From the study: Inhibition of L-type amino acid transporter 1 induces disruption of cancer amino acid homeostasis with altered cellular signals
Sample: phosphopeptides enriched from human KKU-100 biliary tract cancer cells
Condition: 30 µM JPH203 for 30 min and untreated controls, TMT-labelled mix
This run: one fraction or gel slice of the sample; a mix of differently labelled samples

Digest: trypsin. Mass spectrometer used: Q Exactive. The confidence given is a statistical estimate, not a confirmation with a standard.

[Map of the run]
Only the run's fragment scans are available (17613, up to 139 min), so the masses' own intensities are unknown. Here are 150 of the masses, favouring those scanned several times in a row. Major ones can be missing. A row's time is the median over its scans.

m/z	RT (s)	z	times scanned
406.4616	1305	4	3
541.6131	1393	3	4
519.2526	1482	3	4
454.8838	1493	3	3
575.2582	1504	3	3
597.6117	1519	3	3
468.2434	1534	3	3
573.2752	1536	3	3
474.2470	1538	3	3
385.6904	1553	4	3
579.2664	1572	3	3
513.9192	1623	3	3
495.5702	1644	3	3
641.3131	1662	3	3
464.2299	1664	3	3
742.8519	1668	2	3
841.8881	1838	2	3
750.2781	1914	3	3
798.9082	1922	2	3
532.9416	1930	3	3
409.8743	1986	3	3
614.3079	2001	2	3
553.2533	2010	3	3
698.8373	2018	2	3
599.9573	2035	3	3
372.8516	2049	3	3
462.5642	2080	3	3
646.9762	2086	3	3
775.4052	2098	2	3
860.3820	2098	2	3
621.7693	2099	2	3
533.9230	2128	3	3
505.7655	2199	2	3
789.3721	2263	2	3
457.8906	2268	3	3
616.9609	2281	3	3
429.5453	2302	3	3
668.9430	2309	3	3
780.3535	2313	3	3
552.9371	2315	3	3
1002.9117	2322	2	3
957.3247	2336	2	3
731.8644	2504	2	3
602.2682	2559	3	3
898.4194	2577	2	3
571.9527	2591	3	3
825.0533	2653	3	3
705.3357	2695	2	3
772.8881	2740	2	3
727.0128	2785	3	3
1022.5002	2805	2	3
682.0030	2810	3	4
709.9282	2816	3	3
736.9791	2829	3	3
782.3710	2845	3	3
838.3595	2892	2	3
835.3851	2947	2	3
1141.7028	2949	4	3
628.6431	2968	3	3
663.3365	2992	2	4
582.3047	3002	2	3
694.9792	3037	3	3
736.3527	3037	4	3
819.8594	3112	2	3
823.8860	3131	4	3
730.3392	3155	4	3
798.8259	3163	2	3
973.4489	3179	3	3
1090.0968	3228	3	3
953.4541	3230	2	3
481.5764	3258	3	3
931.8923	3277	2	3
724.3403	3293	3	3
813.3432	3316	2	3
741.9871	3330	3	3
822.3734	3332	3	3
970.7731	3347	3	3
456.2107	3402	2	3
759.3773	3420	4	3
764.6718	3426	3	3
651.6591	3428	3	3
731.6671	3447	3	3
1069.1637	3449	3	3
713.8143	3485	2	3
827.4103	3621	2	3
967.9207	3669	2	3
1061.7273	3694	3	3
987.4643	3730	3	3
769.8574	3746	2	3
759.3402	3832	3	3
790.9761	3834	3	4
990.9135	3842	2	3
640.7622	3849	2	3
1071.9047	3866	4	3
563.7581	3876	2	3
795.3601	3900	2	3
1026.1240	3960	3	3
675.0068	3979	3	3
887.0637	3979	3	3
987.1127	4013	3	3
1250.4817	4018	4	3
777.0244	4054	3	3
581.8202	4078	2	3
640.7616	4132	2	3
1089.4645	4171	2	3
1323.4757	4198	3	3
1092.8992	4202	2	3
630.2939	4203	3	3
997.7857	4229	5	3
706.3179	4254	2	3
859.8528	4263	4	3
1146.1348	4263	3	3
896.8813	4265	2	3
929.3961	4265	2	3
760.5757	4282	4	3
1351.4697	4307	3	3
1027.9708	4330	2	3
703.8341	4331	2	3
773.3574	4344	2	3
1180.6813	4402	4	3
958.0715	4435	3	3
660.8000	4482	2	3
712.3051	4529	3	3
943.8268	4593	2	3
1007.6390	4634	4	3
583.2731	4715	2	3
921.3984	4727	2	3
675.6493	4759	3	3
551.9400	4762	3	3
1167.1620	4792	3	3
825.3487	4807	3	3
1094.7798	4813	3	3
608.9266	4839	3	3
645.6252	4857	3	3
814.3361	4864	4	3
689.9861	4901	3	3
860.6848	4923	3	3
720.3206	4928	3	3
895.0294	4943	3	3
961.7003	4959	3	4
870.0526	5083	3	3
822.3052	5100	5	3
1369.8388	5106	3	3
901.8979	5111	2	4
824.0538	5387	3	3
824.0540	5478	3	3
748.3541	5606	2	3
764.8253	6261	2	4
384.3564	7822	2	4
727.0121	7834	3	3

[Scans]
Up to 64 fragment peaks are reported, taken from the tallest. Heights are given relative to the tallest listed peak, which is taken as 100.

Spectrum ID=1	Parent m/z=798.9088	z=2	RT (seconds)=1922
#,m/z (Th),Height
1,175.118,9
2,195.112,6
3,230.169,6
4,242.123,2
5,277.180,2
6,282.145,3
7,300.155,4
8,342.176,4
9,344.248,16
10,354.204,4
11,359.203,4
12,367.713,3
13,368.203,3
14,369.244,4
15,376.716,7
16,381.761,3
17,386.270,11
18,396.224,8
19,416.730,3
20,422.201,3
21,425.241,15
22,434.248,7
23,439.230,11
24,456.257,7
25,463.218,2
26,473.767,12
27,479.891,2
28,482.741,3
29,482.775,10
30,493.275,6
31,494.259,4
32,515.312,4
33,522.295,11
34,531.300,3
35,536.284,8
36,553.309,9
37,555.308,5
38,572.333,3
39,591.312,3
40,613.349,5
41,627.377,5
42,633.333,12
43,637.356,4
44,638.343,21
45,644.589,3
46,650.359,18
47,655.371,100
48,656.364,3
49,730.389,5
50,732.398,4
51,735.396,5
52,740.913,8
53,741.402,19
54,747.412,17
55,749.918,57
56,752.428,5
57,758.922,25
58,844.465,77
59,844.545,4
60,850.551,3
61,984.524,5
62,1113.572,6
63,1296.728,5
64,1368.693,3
Assignment: [TMT6plex]-REGT[Phospho]PPPPPPSR
Estimated probability: 99%
Other possibilities: none
Protein: Nuclear receptor corepressor 2 (NCOR2, Q9Y618)
Ion assignments: 175.118 is y_1 | 195.112 is int PP | 230.169 is whole tag | 282.145 is int PPS | 342.176 is y_3-17 | 359.203 is y_3 | 386.270 is b_1 | 425.241 is b_6-98^2 | 439.230 is y_4-17 | 456.257 is y_4 | 473.767 is b_7-98^2 | 515.312 is b_2 | 522.295 is b_8-98^2 | 536.284 is y_5-17 | 553.309 is y_5 | 555.308 is b_3-17 | 572.333 is b_3 | 633.333 is y_6-17 | 650.359 is y_6 | 655.371 is b_4-98 | 730.389 is y_7-17 | 747.412 is y_7 | 749.918 is precursor-98^2 | 752.428 is b_5-98 | 844.465 is y_8 | 984.524 is y_10-98 | 1113.572 is y_11-98

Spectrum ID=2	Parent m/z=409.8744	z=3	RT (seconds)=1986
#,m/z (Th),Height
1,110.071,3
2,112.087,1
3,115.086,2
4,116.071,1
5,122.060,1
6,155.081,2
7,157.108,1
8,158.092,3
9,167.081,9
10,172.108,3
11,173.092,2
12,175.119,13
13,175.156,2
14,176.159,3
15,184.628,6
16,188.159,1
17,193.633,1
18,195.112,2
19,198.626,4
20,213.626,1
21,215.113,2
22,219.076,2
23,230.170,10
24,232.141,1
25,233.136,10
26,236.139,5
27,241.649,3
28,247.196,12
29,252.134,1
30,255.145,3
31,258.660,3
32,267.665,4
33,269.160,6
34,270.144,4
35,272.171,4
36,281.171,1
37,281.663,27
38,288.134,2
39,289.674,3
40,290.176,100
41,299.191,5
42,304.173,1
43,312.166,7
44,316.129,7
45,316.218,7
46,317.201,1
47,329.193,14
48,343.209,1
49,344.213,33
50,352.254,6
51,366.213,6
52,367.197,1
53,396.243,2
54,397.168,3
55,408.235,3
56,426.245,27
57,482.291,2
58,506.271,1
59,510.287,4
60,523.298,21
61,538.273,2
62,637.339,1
Assignment: [TMT6plex]-NPS[Phospho]PPPPGR
Estimated probability: 99%
Other possibilities: none
Protein: Protein SAAL1 (SAAL1, Q96ER3)
Ion assignments: 112.087 is immonium R-17 | 157.108 is y_1-18 | 158.092 is y_1-17 | 175.119 is y_1 | 213.626 is y_4^2 | 215.113 is y_2-17 | 230.170 is whole tag | 232.141 is y_2 | 252.134 is int PPG | 312.166 is y_3-17 | 316.218 is a_1 | 329.193 is y_3 | 344.213 is b_1 | 408.235 is y_4-18 | 426.245 is y_4 | 506.271 is y_5-17 | 510.287 is b_3-98 | 523.298 is y_5

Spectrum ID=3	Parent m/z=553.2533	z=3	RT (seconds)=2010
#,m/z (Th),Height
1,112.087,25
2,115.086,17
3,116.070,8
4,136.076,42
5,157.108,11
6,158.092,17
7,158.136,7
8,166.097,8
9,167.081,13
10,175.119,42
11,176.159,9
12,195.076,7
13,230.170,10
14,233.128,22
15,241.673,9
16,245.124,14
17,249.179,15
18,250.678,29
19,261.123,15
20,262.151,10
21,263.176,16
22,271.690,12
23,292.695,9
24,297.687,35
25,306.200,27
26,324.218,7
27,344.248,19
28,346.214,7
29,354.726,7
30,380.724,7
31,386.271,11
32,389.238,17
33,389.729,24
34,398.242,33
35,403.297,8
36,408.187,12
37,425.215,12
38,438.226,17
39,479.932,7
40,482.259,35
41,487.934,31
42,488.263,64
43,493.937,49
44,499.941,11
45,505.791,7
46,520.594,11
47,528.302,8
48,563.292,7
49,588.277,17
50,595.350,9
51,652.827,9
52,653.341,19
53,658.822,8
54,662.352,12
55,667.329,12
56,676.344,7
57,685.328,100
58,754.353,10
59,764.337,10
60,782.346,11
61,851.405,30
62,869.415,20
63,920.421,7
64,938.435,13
Assignment: [TMT6plex]-RRS[Phospho]PS[Phospho]PYYSR
Estimated probability: 99%
Other possibilities: none
Protein: Transformer-2 protein homolog beta (TRA2B, P62995) (or a close relative)
Ion assignments: 112.087 is immonium R-17 | 136.076 is immonium Y | 157.108 is y_1-18 | 158.092 is y_1-17 | 175.119 is y_1 | 230.170 is whole tag | 245.124 is y_2-17 | 262.151 is y_2 | 263.176 is b_2-17^2 | 271.690 is b_2^2 | 306.200 is b_3-98^2 | 354.726 is b_4-98^2 | 386.271 is b_1 | 408.187 is y_3-17 | 425.215 is y_3 | 438.226 is b_5-98^2 | 520.594 is precursor-98^3 | 588.277 is y_4 | 685.328 is y_5 | 754.353 is y_6-98 | 851.405 is y_7-98

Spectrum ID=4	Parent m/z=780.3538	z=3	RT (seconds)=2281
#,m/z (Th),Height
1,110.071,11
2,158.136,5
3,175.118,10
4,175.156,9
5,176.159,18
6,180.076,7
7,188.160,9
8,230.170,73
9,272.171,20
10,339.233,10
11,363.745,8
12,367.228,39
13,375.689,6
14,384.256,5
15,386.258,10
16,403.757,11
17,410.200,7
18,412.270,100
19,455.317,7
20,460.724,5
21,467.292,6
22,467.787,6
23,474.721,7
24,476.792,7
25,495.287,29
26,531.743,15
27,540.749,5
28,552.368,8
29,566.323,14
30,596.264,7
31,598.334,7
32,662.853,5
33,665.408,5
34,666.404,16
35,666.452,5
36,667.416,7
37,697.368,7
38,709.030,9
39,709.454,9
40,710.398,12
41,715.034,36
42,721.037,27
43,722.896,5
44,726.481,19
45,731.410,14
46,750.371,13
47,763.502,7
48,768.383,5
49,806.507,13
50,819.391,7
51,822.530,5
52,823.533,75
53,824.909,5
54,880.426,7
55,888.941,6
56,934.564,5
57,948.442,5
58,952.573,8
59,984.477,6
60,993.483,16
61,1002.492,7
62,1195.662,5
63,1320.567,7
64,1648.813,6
Assignment: [TMT6plex]-HQAS[Phospho]DS[Phospho]ENEEPPK[TMT6plex]PR
Estimated probability: 99%
Other possibilities: none
Protein: Protein IWS1 homolog (IWS1, Q96ST2)
Ion assignments: 110.071 is immonium H | 175.118 is y_1 | 230.170 is whole tag | 272.171 is y_2 | 339.233 is a_1 | 363.745 is y_4^2 | 367.228 is b_1 | 375.689 is b_5-98^2 | 403.757 is y_5-17^2 | 412.270 is y_5^2 | 455.317 is int PK[TMT6plex] | 467.292 is a_2 | 467.787 is y_6-18^2 | 476.792 is y_6^2 | 495.287 is b_2 | 552.368 is int PPK[TMT6plex] | 566.323 is b_3 | 598.334 is y_8^2 | 662.853 is y_9^2 | 697.368 is y_10-98^2 | 709.454 is y_4-17 | 726.481 is y_4 | 750.371 is b_5-98 | 806.507 is y_5-17 | 823.533 is y_5 | 934.564 is y_6-18 | 952.573 is y_6 | 1195.662 is y_8

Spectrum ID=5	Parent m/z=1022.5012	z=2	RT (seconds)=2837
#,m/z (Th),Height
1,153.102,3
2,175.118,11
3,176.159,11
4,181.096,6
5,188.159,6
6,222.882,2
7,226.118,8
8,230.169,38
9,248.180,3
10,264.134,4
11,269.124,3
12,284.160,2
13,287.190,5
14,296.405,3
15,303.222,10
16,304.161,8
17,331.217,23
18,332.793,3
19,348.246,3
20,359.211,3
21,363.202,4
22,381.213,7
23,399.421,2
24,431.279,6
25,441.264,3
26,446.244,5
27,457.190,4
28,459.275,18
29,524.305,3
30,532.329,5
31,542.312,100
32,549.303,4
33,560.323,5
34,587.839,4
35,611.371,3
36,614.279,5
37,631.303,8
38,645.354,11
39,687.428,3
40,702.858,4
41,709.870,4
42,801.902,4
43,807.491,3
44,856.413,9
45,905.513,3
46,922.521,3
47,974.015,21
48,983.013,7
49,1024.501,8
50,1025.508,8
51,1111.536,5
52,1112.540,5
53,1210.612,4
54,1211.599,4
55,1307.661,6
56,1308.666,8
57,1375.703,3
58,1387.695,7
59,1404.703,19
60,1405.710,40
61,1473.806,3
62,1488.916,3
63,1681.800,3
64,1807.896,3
Assignment: [TMT6plex]-TQT[Phospho]PPVSPAPQPTEER
Estimated probability: 99%
Other possibilities: none
Protein: Src substrate cortactin (CTTN, Q14247)
Ion assignments: 175.118 is y_1 | 226.118 is int PQ | 230.169 is whole tag | 284.160 is int PVS | 303.222 is a_1 | 304.161 is y_2 | 331.217 is b_1 | 381.213 is int PPVS | 431.279 is a_2 | 441.264 is b_2-18 | 457.190 is int PTEE | 459.275 is b_2 | 542.312 is b_3-98 | 549.303 is int PPVSPA | 614.279 is y_5-17 | 631.303 is y_5 | 702.858 is y_13^2 | 856.413 is y_7 | 922.521 is b_7-98 | 1024.501 is y_9 | 1025.508 is y_9 13C | 1111.536 is y_10 | 1112.540 is y_10 13C | 1210.612 is y_11 | 1307.661 is y_12 | 1308.666 is y_12 13C | 1404.703 is y_13

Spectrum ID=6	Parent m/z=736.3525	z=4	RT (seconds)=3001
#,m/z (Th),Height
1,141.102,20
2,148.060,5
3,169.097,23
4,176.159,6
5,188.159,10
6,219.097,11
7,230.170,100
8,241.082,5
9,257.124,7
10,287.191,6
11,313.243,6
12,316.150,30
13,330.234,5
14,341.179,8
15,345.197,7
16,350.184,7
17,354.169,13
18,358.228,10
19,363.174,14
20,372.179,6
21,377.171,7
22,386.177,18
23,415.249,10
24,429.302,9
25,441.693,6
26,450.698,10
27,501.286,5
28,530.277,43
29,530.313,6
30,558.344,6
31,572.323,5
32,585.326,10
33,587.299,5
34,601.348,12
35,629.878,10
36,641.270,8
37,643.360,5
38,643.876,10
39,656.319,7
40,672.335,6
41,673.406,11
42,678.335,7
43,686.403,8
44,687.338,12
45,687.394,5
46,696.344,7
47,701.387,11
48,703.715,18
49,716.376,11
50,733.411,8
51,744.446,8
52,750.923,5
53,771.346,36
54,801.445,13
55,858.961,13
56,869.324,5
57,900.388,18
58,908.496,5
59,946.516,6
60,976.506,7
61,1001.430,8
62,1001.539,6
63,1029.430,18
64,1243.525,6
Assignment: [TMT6plex]-GAGDGS[Phospho]DEEVDGK[TMT6plex]ADGAEAK[TMT6plex]PAE
Estimated probability: 99%
Other possibilities: none
Protein: Myosin-9 (MYH9, P35579)
Ion assignments: 148.060 is y_1 | 219.097 is y_2 | 230.170 is whole tag | 287.191 is b_1 | 316.150 is y_3 | 330.234 is a_2 | 358.228 is b_2 | 415.249 is b_3 | 530.277 is b_4 | 530.313 is int DGK[TMT6plex] | 558.344 is int EAK[TMT6plex] | 587.299 is b_5 | 601.348 is int DGK[TMT6plex]A | 656.319 is b_6-98 | 673.406 is y_4 | 744.446 is y_5 | 771.346 is b_7-98 | 801.445 is y_12^2 | 858.961 is y_13^2 | 869.324 is b_7 | 900.388 is b_8-98 | 908.496 is y_14^2 | 1001.539 is y_8 | 1029.430 is b_9-98 | 1243.525 is b_11-98

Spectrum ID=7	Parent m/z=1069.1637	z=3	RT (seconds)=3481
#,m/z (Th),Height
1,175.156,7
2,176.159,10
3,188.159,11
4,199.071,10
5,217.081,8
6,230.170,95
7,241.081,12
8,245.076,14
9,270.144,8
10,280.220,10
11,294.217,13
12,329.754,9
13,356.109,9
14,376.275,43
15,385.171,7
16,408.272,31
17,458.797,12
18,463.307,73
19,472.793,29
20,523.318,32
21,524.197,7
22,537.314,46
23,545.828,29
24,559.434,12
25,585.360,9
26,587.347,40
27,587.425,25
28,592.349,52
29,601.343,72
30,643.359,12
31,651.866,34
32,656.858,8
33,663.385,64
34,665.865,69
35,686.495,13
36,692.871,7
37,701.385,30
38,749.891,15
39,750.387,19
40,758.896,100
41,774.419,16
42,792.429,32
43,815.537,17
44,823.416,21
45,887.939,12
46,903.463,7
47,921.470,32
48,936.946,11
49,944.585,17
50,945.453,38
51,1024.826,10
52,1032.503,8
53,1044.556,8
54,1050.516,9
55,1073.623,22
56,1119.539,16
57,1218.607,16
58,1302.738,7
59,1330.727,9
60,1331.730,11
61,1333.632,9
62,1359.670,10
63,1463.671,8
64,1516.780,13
Assignment: [TMT6plex]-K[TMT6plex]VEEEQEADEEDVS[Phospho]EEEAESK[TMT6plex]
Estimated probability: 99%
Other possibilities: none
Protein: Thioredoxin-related transmembrane protein 1 (TMX1, Q9H3N1)
Ion assignments: 199.071 is int ES-18 | 217.081 is int ES | 230.170 is whole tag | 245.076 is int DE | 294.217 is b_1^2 | 376.275 is y_1 | 408.272 is b_3^2 | 463.307 is y_2 | 472.793 is b_4^2 | 537.314 is b_5^2 | 559.434 is a_1 | 587.425 is b_1 | 592.349 is y_3 | 601.343 is b_6^2 | 656.858 is b_7-18^2 | 663.385 is y_4 | 665.865 is b_7^2 | 686.495 is b_2 | 692.871 is b_8-17^2 | 701.385 is b_8^2 | 749.891 is b_9-18^2 | 750.387 is b_9-17^2 | 758.896 is b_9^2 | 774.419 is y_5-18 | 792.429 is y_5 | 815.537 is b_3 | 823.416 is b_10^2 | 887.939 is b_11^2 | 903.463 is y_6-18 | 921.470 is y_6 | 936.946 is b_12-17^2 | 944.585 is b_4 | 945.453 is b_12^2 | 1032.503 is y_7-18 | 1050.516 is y_7 | 1073.623 is b_5 | 1119.539 is y_8-98 | 1218.607 is y_9-98 | 1330.727 is b_7 | 1331.730 is b_7 13C | 1333.632 is y_10-98 | 1516.780 is b_9

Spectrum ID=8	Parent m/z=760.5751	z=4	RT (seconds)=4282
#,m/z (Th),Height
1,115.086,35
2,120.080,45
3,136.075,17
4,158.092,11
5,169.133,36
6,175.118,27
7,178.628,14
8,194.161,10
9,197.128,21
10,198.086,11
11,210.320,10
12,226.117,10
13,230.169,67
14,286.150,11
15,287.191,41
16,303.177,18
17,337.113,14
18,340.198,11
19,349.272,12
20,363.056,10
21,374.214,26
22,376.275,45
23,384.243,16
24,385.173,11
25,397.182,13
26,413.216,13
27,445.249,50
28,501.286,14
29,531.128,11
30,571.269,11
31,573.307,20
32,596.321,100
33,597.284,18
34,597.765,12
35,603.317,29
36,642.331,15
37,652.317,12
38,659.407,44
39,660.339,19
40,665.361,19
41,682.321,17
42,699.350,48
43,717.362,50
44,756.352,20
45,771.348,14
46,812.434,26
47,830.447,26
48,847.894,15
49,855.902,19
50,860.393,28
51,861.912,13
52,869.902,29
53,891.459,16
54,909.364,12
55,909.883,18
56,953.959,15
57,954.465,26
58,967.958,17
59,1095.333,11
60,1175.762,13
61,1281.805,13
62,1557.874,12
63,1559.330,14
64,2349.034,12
Assignment: [TMT6plex]-GPPDFS[Phospho]S[Phospho]DEEREPT[Phospho]PVLGSGAAAAGR
Estimated probability: 75%
Other possibilities: none
Protein: Lamina-associated polypeptide 2, isoforms beta/gamma (TMPO, P42167), if the peptide is right
Ion assignments: 120.080 is immonium F | 158.092 is y_1-17 | 175.118 is y_1 | 230.169 is whole tag | 286.150 is y_3-17 | 287.191 is b_1 | 303.177 is y_3 | 374.214 is y_4 | 384.243 is b_2 | 445.249 is y_5 | 573.307 is y_7 | 596.321 is b_4 | 642.331 is y_8-18 | 660.339 is y_8 | 699.350 is y_9-18 | 717.362 is y_9 | 812.434 is y_10-18 | 830.447 is y_10

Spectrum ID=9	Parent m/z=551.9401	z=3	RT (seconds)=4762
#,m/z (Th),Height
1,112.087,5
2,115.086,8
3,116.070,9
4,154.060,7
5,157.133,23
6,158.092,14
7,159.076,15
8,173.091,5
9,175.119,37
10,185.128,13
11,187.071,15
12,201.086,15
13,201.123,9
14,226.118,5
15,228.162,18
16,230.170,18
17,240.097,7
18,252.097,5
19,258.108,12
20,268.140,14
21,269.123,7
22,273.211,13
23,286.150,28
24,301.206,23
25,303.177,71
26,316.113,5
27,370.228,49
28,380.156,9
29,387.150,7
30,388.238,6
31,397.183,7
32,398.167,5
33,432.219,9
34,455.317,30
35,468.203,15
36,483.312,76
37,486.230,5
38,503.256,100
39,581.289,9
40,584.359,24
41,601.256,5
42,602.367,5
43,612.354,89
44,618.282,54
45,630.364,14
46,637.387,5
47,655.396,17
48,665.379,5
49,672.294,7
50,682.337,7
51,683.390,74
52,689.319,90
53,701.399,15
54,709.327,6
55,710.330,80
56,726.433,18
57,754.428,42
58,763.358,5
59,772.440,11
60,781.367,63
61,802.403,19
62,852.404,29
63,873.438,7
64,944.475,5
Assignment: [TMT6plex]-AS[Phospho]LEAAIADAEQR
Estimated probability: 99%
Other possibilities: none
Protein: Keratin, type II cytoskeletal 8 (KRT8, P05787) (or a close relative)
Ion assignments: 112.087 is immonium R-17 | 157.133 is int AI-28 | 158.092 is y_1-17 | 159.076 is int AD-28 | 173.091 is int EA-28 | 175.119 is y_1 | 185.128 is int AI | 187.071 is int AD | 201.086 is int EA | 230.170 is whole tag | 240.097 is int EQ-18 | 258.108 is int EQ | 273.211 is a_1 | 286.150 is y_2-17 | 301.206 is b_1 | 303.177 is y_2 | 316.113 is int DAE | 370.228 is b_2-98 | 387.150 is int ADAE | 432.219 is y_3 | 468.203 is b_2 | 483.312 is b_3-98 | 486.230 is y_4-17 | 503.256 is y_4 | 581.289 is b_3 | 601.256 is y_5-17 | 612.354 is b_4-98 | 618.282 is y_5 | 672.294 is y_6-17 | 682.337 is a_4 | 683.390 is b_5-98 | 689.319 is y_6 | 710.330 is b_4 | 754.428 is b_6-98 | 763.358 is b_5-18 | 781.367 is b_5 | 802.403 is y_7 | 852.404 is b_6 | 873.438 is y_8 | 944.475 is y_9

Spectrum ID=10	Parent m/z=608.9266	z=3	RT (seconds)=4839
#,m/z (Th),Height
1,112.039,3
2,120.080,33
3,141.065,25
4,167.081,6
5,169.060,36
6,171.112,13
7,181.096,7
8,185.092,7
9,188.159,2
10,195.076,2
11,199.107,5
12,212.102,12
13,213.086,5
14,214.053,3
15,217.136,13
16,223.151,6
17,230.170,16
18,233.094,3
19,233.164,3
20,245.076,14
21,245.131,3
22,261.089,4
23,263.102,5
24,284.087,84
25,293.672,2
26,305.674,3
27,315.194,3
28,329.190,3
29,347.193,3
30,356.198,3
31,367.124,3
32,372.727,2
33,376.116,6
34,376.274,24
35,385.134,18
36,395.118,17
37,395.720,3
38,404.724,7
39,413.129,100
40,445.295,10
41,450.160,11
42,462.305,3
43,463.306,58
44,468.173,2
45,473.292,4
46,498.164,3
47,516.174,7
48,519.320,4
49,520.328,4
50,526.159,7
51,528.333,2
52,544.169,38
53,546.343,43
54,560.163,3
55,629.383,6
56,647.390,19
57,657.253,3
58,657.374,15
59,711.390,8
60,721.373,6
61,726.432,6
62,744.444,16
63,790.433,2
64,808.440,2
Assignment: [Acetyl]-S[Phospho]GDEMIFDPTM[Oxidation]SK[TMT6plex]
Estimated probability: 99%
Other possibilities: none
Protein: Eukaryotic translation initiation factor 2 subunit 2 (EIF2S2, P20042)
Ion assignments: 120.080 is immonium F | 169.060 is b_2-98 | 171.112 is int PT-28 | 181.096 is int PT-18 | 185.092 is int DP-28 | 199.107 is int PT | 213.086 is int DP | 217.136 is int MI-28 | 223.151 is y_2-18^2 | 230.170 is whole tag | 233.094 is int EM-28 | 245.076 is int DE | 245.131 is int MI | 261.089 is int EM | 263.102 is int FD | 284.087 is b_3-98 | 305.674 is y_3^2 | 347.193 is y_4-18^2 | 356.198 is y_4^2 | 372.727 is y_5-64^2 | 376.116 is int DEM | 376.274 is y_1 | 395.720 is y_5-18^2 | 404.724 is y_5^2 | 413.129 is b_4-98 | 445.295 is y_2-18 | 463.306 is y_2 | 544.169 is b_5-98 | 546.343 is y_3-64 | 647.390 is y_4-64 | 657.253 is b_6-98 | 711.390 is y_4 | 744.444 is y_5-64 | 790.433 is y_5-18 | 808.440 is y_5

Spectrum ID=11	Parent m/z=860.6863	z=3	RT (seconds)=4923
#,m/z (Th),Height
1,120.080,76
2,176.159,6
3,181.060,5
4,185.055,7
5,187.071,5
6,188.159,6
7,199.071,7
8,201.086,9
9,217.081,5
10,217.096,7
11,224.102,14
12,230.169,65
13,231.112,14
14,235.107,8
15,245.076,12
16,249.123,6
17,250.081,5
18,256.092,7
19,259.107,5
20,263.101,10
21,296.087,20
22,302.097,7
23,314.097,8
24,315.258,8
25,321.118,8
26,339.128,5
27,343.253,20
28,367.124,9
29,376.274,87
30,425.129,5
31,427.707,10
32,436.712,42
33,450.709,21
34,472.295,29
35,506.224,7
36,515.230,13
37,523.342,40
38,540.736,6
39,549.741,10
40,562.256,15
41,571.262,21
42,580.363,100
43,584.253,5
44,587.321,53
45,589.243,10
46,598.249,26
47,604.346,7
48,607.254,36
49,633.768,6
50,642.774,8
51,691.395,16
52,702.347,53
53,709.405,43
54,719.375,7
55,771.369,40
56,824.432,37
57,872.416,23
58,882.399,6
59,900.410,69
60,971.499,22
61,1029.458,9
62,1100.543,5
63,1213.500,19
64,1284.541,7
Assignment: [TMT6plex]-LEDDS[Phospho]EES[Phospho]DAEFDEGFK[TMT6plex]
Estimated probability: 99%
Other possibilities: none
Protein: DNA excision repair protein ERCC-6 (ERCC6, Q03468)
Ion assignments: 120.080 is immonium F | 187.071 is int DA | 201.086 is int AE | 217.081 is int ED-28 | 230.169 is whole tag | 235.107 is int FD-28 | 245.076 is int ED | 263.101 is int FD | 302.097 is int DEG | 315.258 is a_1 | 343.253 is b_1 | 376.274 is y_1 | 472.295 is b_2 | 523.342 is y_2 | 580.363 is y_3 | 587.321 is b_3 | 691.395 is y_4-18 | 702.347 is b_4 | 709.405 is y_4 | 771.369 is b_5-98 | 824.432 is y_5 | 900.410 is b_6-98 | 971.499 is y_6 | 1029.458 is b_7-98 | 1100.543 is y_7

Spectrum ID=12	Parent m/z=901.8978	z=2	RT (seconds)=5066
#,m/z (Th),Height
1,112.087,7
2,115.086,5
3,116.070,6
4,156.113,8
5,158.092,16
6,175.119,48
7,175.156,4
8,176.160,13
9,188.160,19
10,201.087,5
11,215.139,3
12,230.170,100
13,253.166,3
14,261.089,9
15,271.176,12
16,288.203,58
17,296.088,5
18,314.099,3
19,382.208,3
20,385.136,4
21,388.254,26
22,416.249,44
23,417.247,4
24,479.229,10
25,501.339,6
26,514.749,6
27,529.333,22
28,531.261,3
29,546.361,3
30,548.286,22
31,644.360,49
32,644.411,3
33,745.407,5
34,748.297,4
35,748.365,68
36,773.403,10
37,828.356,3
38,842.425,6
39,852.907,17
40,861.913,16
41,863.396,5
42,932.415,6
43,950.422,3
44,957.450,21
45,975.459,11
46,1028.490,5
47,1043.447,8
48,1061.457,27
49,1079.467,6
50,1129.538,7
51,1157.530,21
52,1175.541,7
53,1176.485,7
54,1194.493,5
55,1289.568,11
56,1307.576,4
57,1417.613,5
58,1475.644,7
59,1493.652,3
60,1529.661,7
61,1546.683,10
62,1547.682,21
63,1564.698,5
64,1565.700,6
Assignment: [TMT6plex]-WLDES[Phospho]DAEMELR
Estimated probability: 99%
Other possibilities: none
Protein: Very-long-chain (3R)-3-hydroxyacyl-CoA dehydratase 3 (HACD3, Q9P035)
Ion assignments: 112.087 is immonium R-17 | 158.092 is y_1-17 | 175.119 is y_1 | 201.087 is int AE | 230.170 is whole tag | 261.089 is int EM | 271.176 is y_2-17 | 288.203 is y_2 | 388.254 is a_1 | 416.249 is b_1 | 417.247 is y_3 | 501.339 is a_2 | 529.333 is b_2 | 531.261 is y_4-17 | 548.286 is y_4 | 644.360 is b_3 | 745.407 is a_4 | 748.365 is y_6 | 773.403 is b_4 | 842.425 is b_5-98 | 852.907 is precursor-98^2 | 863.396 is y_7 | 932.415 is y_8-98 | 957.450 is b_6-98 | 1028.490 is b_7-98 | 1061.457 is y_9-98 | 1157.530 is b_8-98 | 1176.485 is y_10-98 | 1289.568 is y_11-98 | 1417.613 is b_10-98

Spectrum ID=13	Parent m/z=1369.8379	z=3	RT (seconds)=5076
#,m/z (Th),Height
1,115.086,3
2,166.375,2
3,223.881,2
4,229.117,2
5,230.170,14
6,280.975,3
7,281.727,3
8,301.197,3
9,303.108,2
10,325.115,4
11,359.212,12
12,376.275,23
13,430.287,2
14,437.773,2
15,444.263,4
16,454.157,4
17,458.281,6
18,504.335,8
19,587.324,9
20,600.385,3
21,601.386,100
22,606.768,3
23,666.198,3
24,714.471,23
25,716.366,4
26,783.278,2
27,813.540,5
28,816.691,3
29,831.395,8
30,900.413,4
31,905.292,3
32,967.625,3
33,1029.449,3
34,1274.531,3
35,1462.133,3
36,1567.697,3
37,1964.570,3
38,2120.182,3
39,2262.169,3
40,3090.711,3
Assignment: [TMT6plex]-EVEEDS[Phospho]EDEEM[Oxidation]S[Phospho]EDEEDDS[Phospho]S[Phospho]GEEVVIPQK[TMT6plex]
Estimated probability: 80%
Other possibilities: none
Protein: Nucleolin (NCL, P19338), if the peptide is right
Ion assignments: 229.117 is int VE | 230.170 is whole tag | 301.197 is y_3^2 | 359.212 is b_1 | 376.275 is y_1 | 430.287 is a_2 | 458.281 is b_2 | 504.335 is y_2 | 587.324 is b_3 | 601.386 is y_3 | 714.471 is y_4 | 716.366 is b_4 | 813.540 is y_5 | 831.395 is b_5 | 900.413 is b_6-98 | 1029.449 is b_7-98

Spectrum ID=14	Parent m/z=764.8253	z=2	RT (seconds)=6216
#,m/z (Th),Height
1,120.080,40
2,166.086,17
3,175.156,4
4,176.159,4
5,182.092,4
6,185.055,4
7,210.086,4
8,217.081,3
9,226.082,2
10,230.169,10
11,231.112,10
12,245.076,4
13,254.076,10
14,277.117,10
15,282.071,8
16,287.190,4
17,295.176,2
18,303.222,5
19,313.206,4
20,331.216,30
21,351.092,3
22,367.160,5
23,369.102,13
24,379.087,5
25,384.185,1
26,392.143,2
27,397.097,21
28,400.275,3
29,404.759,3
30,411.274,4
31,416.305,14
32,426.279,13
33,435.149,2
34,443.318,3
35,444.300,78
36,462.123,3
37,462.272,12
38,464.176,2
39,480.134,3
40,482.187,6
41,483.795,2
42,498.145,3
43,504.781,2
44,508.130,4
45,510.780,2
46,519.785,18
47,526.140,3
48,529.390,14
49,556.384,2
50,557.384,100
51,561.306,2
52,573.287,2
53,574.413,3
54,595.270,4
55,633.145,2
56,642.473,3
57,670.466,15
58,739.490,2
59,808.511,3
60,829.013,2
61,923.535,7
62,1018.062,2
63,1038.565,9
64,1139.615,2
Assignment: [TMT6plex]-TLLLS[Phospho]S[Phospho]DDEF
Estimated probability: 99%
Other possibilities: none
Protein: Transmembrane protein 184B (TMEM184B, Q9Y519)
Ion assignments: 120.080 is immonium F | 166.086 is y_1 | 217.081 is int DE-28 | 230.169 is whole tag | 245.076 is int DE | 277.117 is y_2-18 | 303.222 is a_1 | 331.216 is b_1 | 392.143 is y_3-18 | 416.305 is a_2 | 444.300 is b_2 | 529.390 is a_3 | 557.384 is b_3 | 642.473 is a_4 | 670.466 is b_4 | 739.490 is b_5-98

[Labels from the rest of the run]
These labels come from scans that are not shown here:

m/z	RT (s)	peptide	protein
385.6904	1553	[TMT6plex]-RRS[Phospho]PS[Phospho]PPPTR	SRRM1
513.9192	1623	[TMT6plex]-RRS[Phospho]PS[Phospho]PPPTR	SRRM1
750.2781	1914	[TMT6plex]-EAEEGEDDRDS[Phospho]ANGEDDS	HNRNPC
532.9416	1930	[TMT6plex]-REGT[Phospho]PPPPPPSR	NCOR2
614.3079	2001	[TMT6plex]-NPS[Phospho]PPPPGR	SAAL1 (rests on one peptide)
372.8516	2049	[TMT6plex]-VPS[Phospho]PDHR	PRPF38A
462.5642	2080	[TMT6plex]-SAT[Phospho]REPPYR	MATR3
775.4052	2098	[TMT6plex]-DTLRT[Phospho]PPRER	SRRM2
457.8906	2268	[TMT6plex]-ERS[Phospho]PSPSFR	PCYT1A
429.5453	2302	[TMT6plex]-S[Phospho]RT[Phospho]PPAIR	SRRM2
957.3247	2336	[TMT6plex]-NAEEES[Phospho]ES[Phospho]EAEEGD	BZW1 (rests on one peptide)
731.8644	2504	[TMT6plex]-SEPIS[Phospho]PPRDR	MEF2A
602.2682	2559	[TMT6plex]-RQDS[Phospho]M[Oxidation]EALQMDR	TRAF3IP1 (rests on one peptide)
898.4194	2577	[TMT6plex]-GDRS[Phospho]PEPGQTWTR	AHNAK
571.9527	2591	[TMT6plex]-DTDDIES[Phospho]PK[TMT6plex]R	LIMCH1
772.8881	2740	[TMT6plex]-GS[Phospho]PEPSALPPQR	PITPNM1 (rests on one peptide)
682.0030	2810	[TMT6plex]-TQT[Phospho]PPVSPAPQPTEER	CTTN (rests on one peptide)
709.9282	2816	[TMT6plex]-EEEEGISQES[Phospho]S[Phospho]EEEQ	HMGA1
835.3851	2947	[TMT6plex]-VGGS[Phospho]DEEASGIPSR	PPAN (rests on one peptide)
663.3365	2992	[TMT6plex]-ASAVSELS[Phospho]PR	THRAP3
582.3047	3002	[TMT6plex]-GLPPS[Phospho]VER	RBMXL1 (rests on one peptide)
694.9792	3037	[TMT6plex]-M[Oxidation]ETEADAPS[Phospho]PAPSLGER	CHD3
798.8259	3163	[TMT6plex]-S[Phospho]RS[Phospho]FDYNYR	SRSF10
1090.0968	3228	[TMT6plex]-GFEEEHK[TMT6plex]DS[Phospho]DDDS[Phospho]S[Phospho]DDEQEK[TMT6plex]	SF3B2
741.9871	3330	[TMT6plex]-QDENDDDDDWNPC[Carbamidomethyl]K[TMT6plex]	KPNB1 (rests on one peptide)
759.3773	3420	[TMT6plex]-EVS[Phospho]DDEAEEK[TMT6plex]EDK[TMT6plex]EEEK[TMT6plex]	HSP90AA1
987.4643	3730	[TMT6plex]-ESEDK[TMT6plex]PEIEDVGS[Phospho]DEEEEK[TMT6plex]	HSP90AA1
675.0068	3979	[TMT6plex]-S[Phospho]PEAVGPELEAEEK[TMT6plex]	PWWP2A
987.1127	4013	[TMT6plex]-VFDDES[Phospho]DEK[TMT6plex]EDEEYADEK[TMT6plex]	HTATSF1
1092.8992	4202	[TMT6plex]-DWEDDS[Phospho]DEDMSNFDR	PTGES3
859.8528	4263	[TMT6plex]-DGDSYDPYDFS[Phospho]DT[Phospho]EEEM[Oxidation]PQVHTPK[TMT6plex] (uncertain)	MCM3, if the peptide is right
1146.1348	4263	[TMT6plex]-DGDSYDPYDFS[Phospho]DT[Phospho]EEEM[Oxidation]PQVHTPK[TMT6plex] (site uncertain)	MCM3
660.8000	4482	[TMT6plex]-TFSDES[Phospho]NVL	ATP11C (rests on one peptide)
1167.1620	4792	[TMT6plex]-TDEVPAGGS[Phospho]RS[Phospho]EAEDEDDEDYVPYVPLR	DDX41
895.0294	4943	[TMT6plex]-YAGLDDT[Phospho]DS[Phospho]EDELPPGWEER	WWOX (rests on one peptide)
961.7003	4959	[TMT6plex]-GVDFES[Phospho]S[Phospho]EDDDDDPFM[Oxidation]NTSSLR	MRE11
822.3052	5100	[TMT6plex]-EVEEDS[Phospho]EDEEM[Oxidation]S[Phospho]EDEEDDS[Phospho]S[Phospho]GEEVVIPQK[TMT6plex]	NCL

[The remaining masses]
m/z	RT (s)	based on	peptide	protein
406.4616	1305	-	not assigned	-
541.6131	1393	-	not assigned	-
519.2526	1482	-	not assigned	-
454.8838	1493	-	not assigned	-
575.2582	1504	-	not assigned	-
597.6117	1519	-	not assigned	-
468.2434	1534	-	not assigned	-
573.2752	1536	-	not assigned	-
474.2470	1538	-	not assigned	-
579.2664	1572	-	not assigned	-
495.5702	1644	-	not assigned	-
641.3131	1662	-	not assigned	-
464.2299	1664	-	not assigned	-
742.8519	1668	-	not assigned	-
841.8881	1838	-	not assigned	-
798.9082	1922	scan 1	[TMT6plex]-REGT[Phospho]PPPPPPSR	NCOR2
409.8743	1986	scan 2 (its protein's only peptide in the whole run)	[TMT6plex]-NPS[Phospho]PPPPGR	SAAL1 (rests on one peptide)
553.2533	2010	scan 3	[TMT6plex]-RRS[Phospho]PS[Phospho]PYYSR	TRA2B (or a close relative)
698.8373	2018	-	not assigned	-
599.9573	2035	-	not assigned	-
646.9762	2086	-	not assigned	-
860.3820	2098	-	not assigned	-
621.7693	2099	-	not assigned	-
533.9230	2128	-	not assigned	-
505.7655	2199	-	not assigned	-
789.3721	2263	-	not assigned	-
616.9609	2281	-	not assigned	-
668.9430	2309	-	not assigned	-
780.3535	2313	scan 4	[TMT6plex]-HQAS[Phospho]DS[Phospho]ENEEPPK[TMT6plex]PR	IWS1
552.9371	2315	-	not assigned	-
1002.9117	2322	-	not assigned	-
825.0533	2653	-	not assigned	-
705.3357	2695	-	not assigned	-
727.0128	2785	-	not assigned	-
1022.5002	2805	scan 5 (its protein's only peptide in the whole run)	[TMT6plex]-TQT[Phospho]PPVSPAPQPTEER	CTTN (rests on one peptide)
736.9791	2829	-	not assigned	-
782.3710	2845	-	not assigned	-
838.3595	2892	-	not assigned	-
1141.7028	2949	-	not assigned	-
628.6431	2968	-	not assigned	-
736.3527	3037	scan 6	[TMT6plex]-GAGDGS[Phospho]DEEVDGK[TMT6plex]ADGAEAK[TMT6plex]PAE	MYH9
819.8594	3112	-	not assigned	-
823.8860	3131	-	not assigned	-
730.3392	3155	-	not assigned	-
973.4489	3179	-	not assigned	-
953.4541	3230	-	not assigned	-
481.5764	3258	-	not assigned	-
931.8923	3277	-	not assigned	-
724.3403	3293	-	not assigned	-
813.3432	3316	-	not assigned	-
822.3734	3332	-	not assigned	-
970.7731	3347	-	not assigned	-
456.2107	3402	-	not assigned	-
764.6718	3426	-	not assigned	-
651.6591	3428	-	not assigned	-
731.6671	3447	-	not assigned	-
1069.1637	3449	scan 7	[TMT6plex]-K[TMT6plex]VEEEQEADEEDVS[Phospho]EEEAESK[TMT6plex]	TMX1
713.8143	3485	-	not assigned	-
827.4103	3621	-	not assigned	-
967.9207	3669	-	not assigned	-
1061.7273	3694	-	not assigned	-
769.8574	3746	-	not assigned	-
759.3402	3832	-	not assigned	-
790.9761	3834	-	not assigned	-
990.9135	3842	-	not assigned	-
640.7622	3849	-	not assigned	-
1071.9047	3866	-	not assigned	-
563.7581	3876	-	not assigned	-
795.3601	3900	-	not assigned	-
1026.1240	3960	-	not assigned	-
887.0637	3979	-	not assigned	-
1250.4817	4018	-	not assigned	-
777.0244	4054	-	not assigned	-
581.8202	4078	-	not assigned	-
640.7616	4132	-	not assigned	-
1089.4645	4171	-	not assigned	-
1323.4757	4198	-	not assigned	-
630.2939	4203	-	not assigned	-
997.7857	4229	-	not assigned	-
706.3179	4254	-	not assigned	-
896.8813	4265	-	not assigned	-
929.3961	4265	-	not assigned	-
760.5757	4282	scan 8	[TMT6plex]-GPPDFS[Phospho]S[Phospho]DEEREPT[Phospho]PVLGSGAAAAGR (uncertain)	TMPO, if the peptide is right
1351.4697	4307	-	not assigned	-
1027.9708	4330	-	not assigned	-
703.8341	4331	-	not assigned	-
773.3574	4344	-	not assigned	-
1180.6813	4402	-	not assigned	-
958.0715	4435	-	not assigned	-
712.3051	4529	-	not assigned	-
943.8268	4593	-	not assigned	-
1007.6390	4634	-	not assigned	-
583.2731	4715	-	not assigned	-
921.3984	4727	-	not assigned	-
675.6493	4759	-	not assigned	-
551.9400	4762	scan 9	[TMT6plex]-AS[Phospho]LEAAIADAEQR	KRT8 (or a close relative)
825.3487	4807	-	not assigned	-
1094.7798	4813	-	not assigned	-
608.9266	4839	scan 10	[Acetyl]-S[Phospho]GDEMIFDPTM[Oxidation]SK[TMT6plex]	EIF2S2
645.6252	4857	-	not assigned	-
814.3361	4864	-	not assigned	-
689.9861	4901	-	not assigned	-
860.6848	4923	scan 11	[TMT6plex]-LEDDS[Phospho]EES[Phospho]DAEFDEGFK[TMT6plex]	ERCC6
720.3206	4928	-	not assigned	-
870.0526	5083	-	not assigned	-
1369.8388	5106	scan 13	[TMT6plex]-EVEEDS[Phospho]EDEEM[Oxidation]S[Phospho]EDEEDDS[Phospho]S[Phospho]GEEVVIPQK[TMT6plex] (uncertain)	NCL, if the peptide is right
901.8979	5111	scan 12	[TMT6plex]-WLDES[Phospho]DAEMELR	HACD3
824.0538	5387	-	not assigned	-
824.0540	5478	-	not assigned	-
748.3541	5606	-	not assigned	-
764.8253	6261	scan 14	[TMT6plex]-TLLLS[Phospho]S[Phospho]DDEF	TMEM184B
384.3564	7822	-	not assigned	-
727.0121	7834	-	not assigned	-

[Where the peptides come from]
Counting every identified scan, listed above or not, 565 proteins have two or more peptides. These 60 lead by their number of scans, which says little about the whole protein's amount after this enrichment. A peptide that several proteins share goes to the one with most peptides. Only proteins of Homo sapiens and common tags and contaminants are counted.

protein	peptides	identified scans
Serine/arginine repetitive matrix protein 2 (SRRM2, Q9UQ35)	56	211
Serine/arginine repetitive matrix protein 1 (SRRM1, Q8IYB3)	18	90
Nucleophosmin (NPM1, P06748)	17	69
RNA-binding motif protein, X chromosome (RBMX, P38159)	10	69
Heterogeneous nuclear ribonucleoprotein U (HNRNPU, Q00839)	3	63
Heat shock protein HSP 90-alpha (HSP90AA1, P07900)	9	62
Nucleolin (NCL, P19338)	3	51
Bcl-2-associated transcription factor 1 (BCLAF1, Q9NYF8)	13	42
DNA replication licensing factor MCM3 (MCM3, P25205)	7	39
Keratin, type II cytoskeletal 8 (KRT8, P05787)	6	38
Myristoylated alanine-rich C-kinase substrate (MARCKS, P29966)	3	35
Heat shock protein HSP 90-beta (HSP90AB1, P08238)	6	30
Proteasome subunit alpha type-3 (PSMA3, P25788)	2	29
Calnexin (CANX, P27824)	8	28
Nuclear ubiquitous casein and cyclin-dependent kinase substrate 1 (NUCKS1, Q9H1E3)	8	28
Eukaryotic translation initiation factor 4B (EIF4B, P23588)	7	26
Eukaryotic translation initiation factor 2 subunit 2 (EIF2S2, P20042)	2	26
Zinc finger CCCH domain-containing protein 13 (ZC3H13, Q5T200)	15	25
Microtubule-associated protein 1B (MAP1B, P46821)	11	25
Myosin-9 (MYH9, P35579)	8	25
LIM and calponin homology domains-containing protein 1 (LIMCH1, Q9UPQ0)	7	25
Very-long-chain (3R)-3-hydroxyacyl-CoA dehydratase 3 (HACD3, Q9P035)	2	25
5'-3' exoribonuclease 2 (XRN2, Q9H0D6)	5	23
DNA ligase 1 (LIG1, P18858)	3	22
Thioredoxin-related transmembrane protein 1 (TMX1, Q9H3N1)	2	21
Splicing factor U2AF 65 kDa subunit (U2AF2, P26368)	2	21
RNA-binding protein 15 (RBM15, Q96T37)	8	20
17S U2 SnRNP complex component HTATSF1 (HTATSF1, O43719)	10	19
Protein IWS1 homolog (IWS1, Q96ST2)	8	19
Eukaryotic translation initiation factor 5B (EIF5B, O60841)	3	19
Proliferation marker protein Ki-67 (MKI67, P46013)	9	18
Ataxin-2-like protein (ATXN2L, Q8WWM7)	5	18
Zinc finger Ran-binding domain-containing protein 2 (ZRANB2, O95218)	4	18
DNA replication licensing factor MCM2 (MCM2, P49736)	6	17
Histone deacetylase 1 (HDAC1, Q13547)	4	17
3'-5' RNA helicase YTHDC2 (YTHDC2, Q9H6S0)	2	17
Biorientation of chromosomes in cell division protein 1-like 1 (BOD1L1, Q8NFC6)	9	16
Splicing factor 3B subunit 1 (SF3B1, O75533)	7	16
Coiled-coil domain-containing protein 86 (CCDC86, Q9H6F5)	6	16
Thyroid hormone receptor-associated protein 3 (THRAP3, Q9Y2W1)	5	16
DNA topoisomerase 2-alpha (TOP2A, P11388)	5	16
Lamina-associated polypeptide 2, isoforms beta/gamma (TMPO, P42167)	2	16
Cyclin-dependent kinase 12 (CDK12, Q9NYV4)	9	15
Zinc finger CCCH domain-containing protein 18 (ZC3H18, Q86VM9)	5	15
Soluble lamin-associated protein of 75 kDa (FAM169A, Q9Y6X4)	5	15
Cytoplasmic dynein 1 light intermediate chain 2 (DYNC1LI2, O43237)	3	15
High mobility group protein HMG-I/HMG-Y (HMGA1, P17096)	2	15
Anthrax toxin receptor 1 (ANTXR1, Q9H6X2)	2	15
Lysine-specific demethylase 2A (KDM2A, Q9Y2K7)	7	14
Neuroblast differentiation-associated protein AHNAK (AHNAK, Q09666)	6	14
Serine/arginine-rich splicing factor 1 (SRSF1, Q07955)	5	14
Prostaglandin E synthase 3 (PTGES3, Q15185)	4	14
Sequestosome-1 (SQSTM1, Q13501)	3	14
182 kDa tankyrase-1-binding protein (TNKS1BP1, Q9C0C2)	9	13
DNA excision repair protein ERCC-6 (ERCC6, Q03468)	3	13
Zinc finger CCCH-type antiviral protein 1 (ZC3HAV1, Q7Z2W4)	3	13
Transformer-2 protein homolog beta (TRA2B, P62995) (or a close relative)	3	13
Nucleolar protein 8 (NOL8, Q76FK4)	3	13
Ubiquitin-like modifier-activating enzyme 1 (UBA1, P22314)	2	13
Mediator of DNA damage checkpoint protein 1 (MDC1, Q14676)	5	12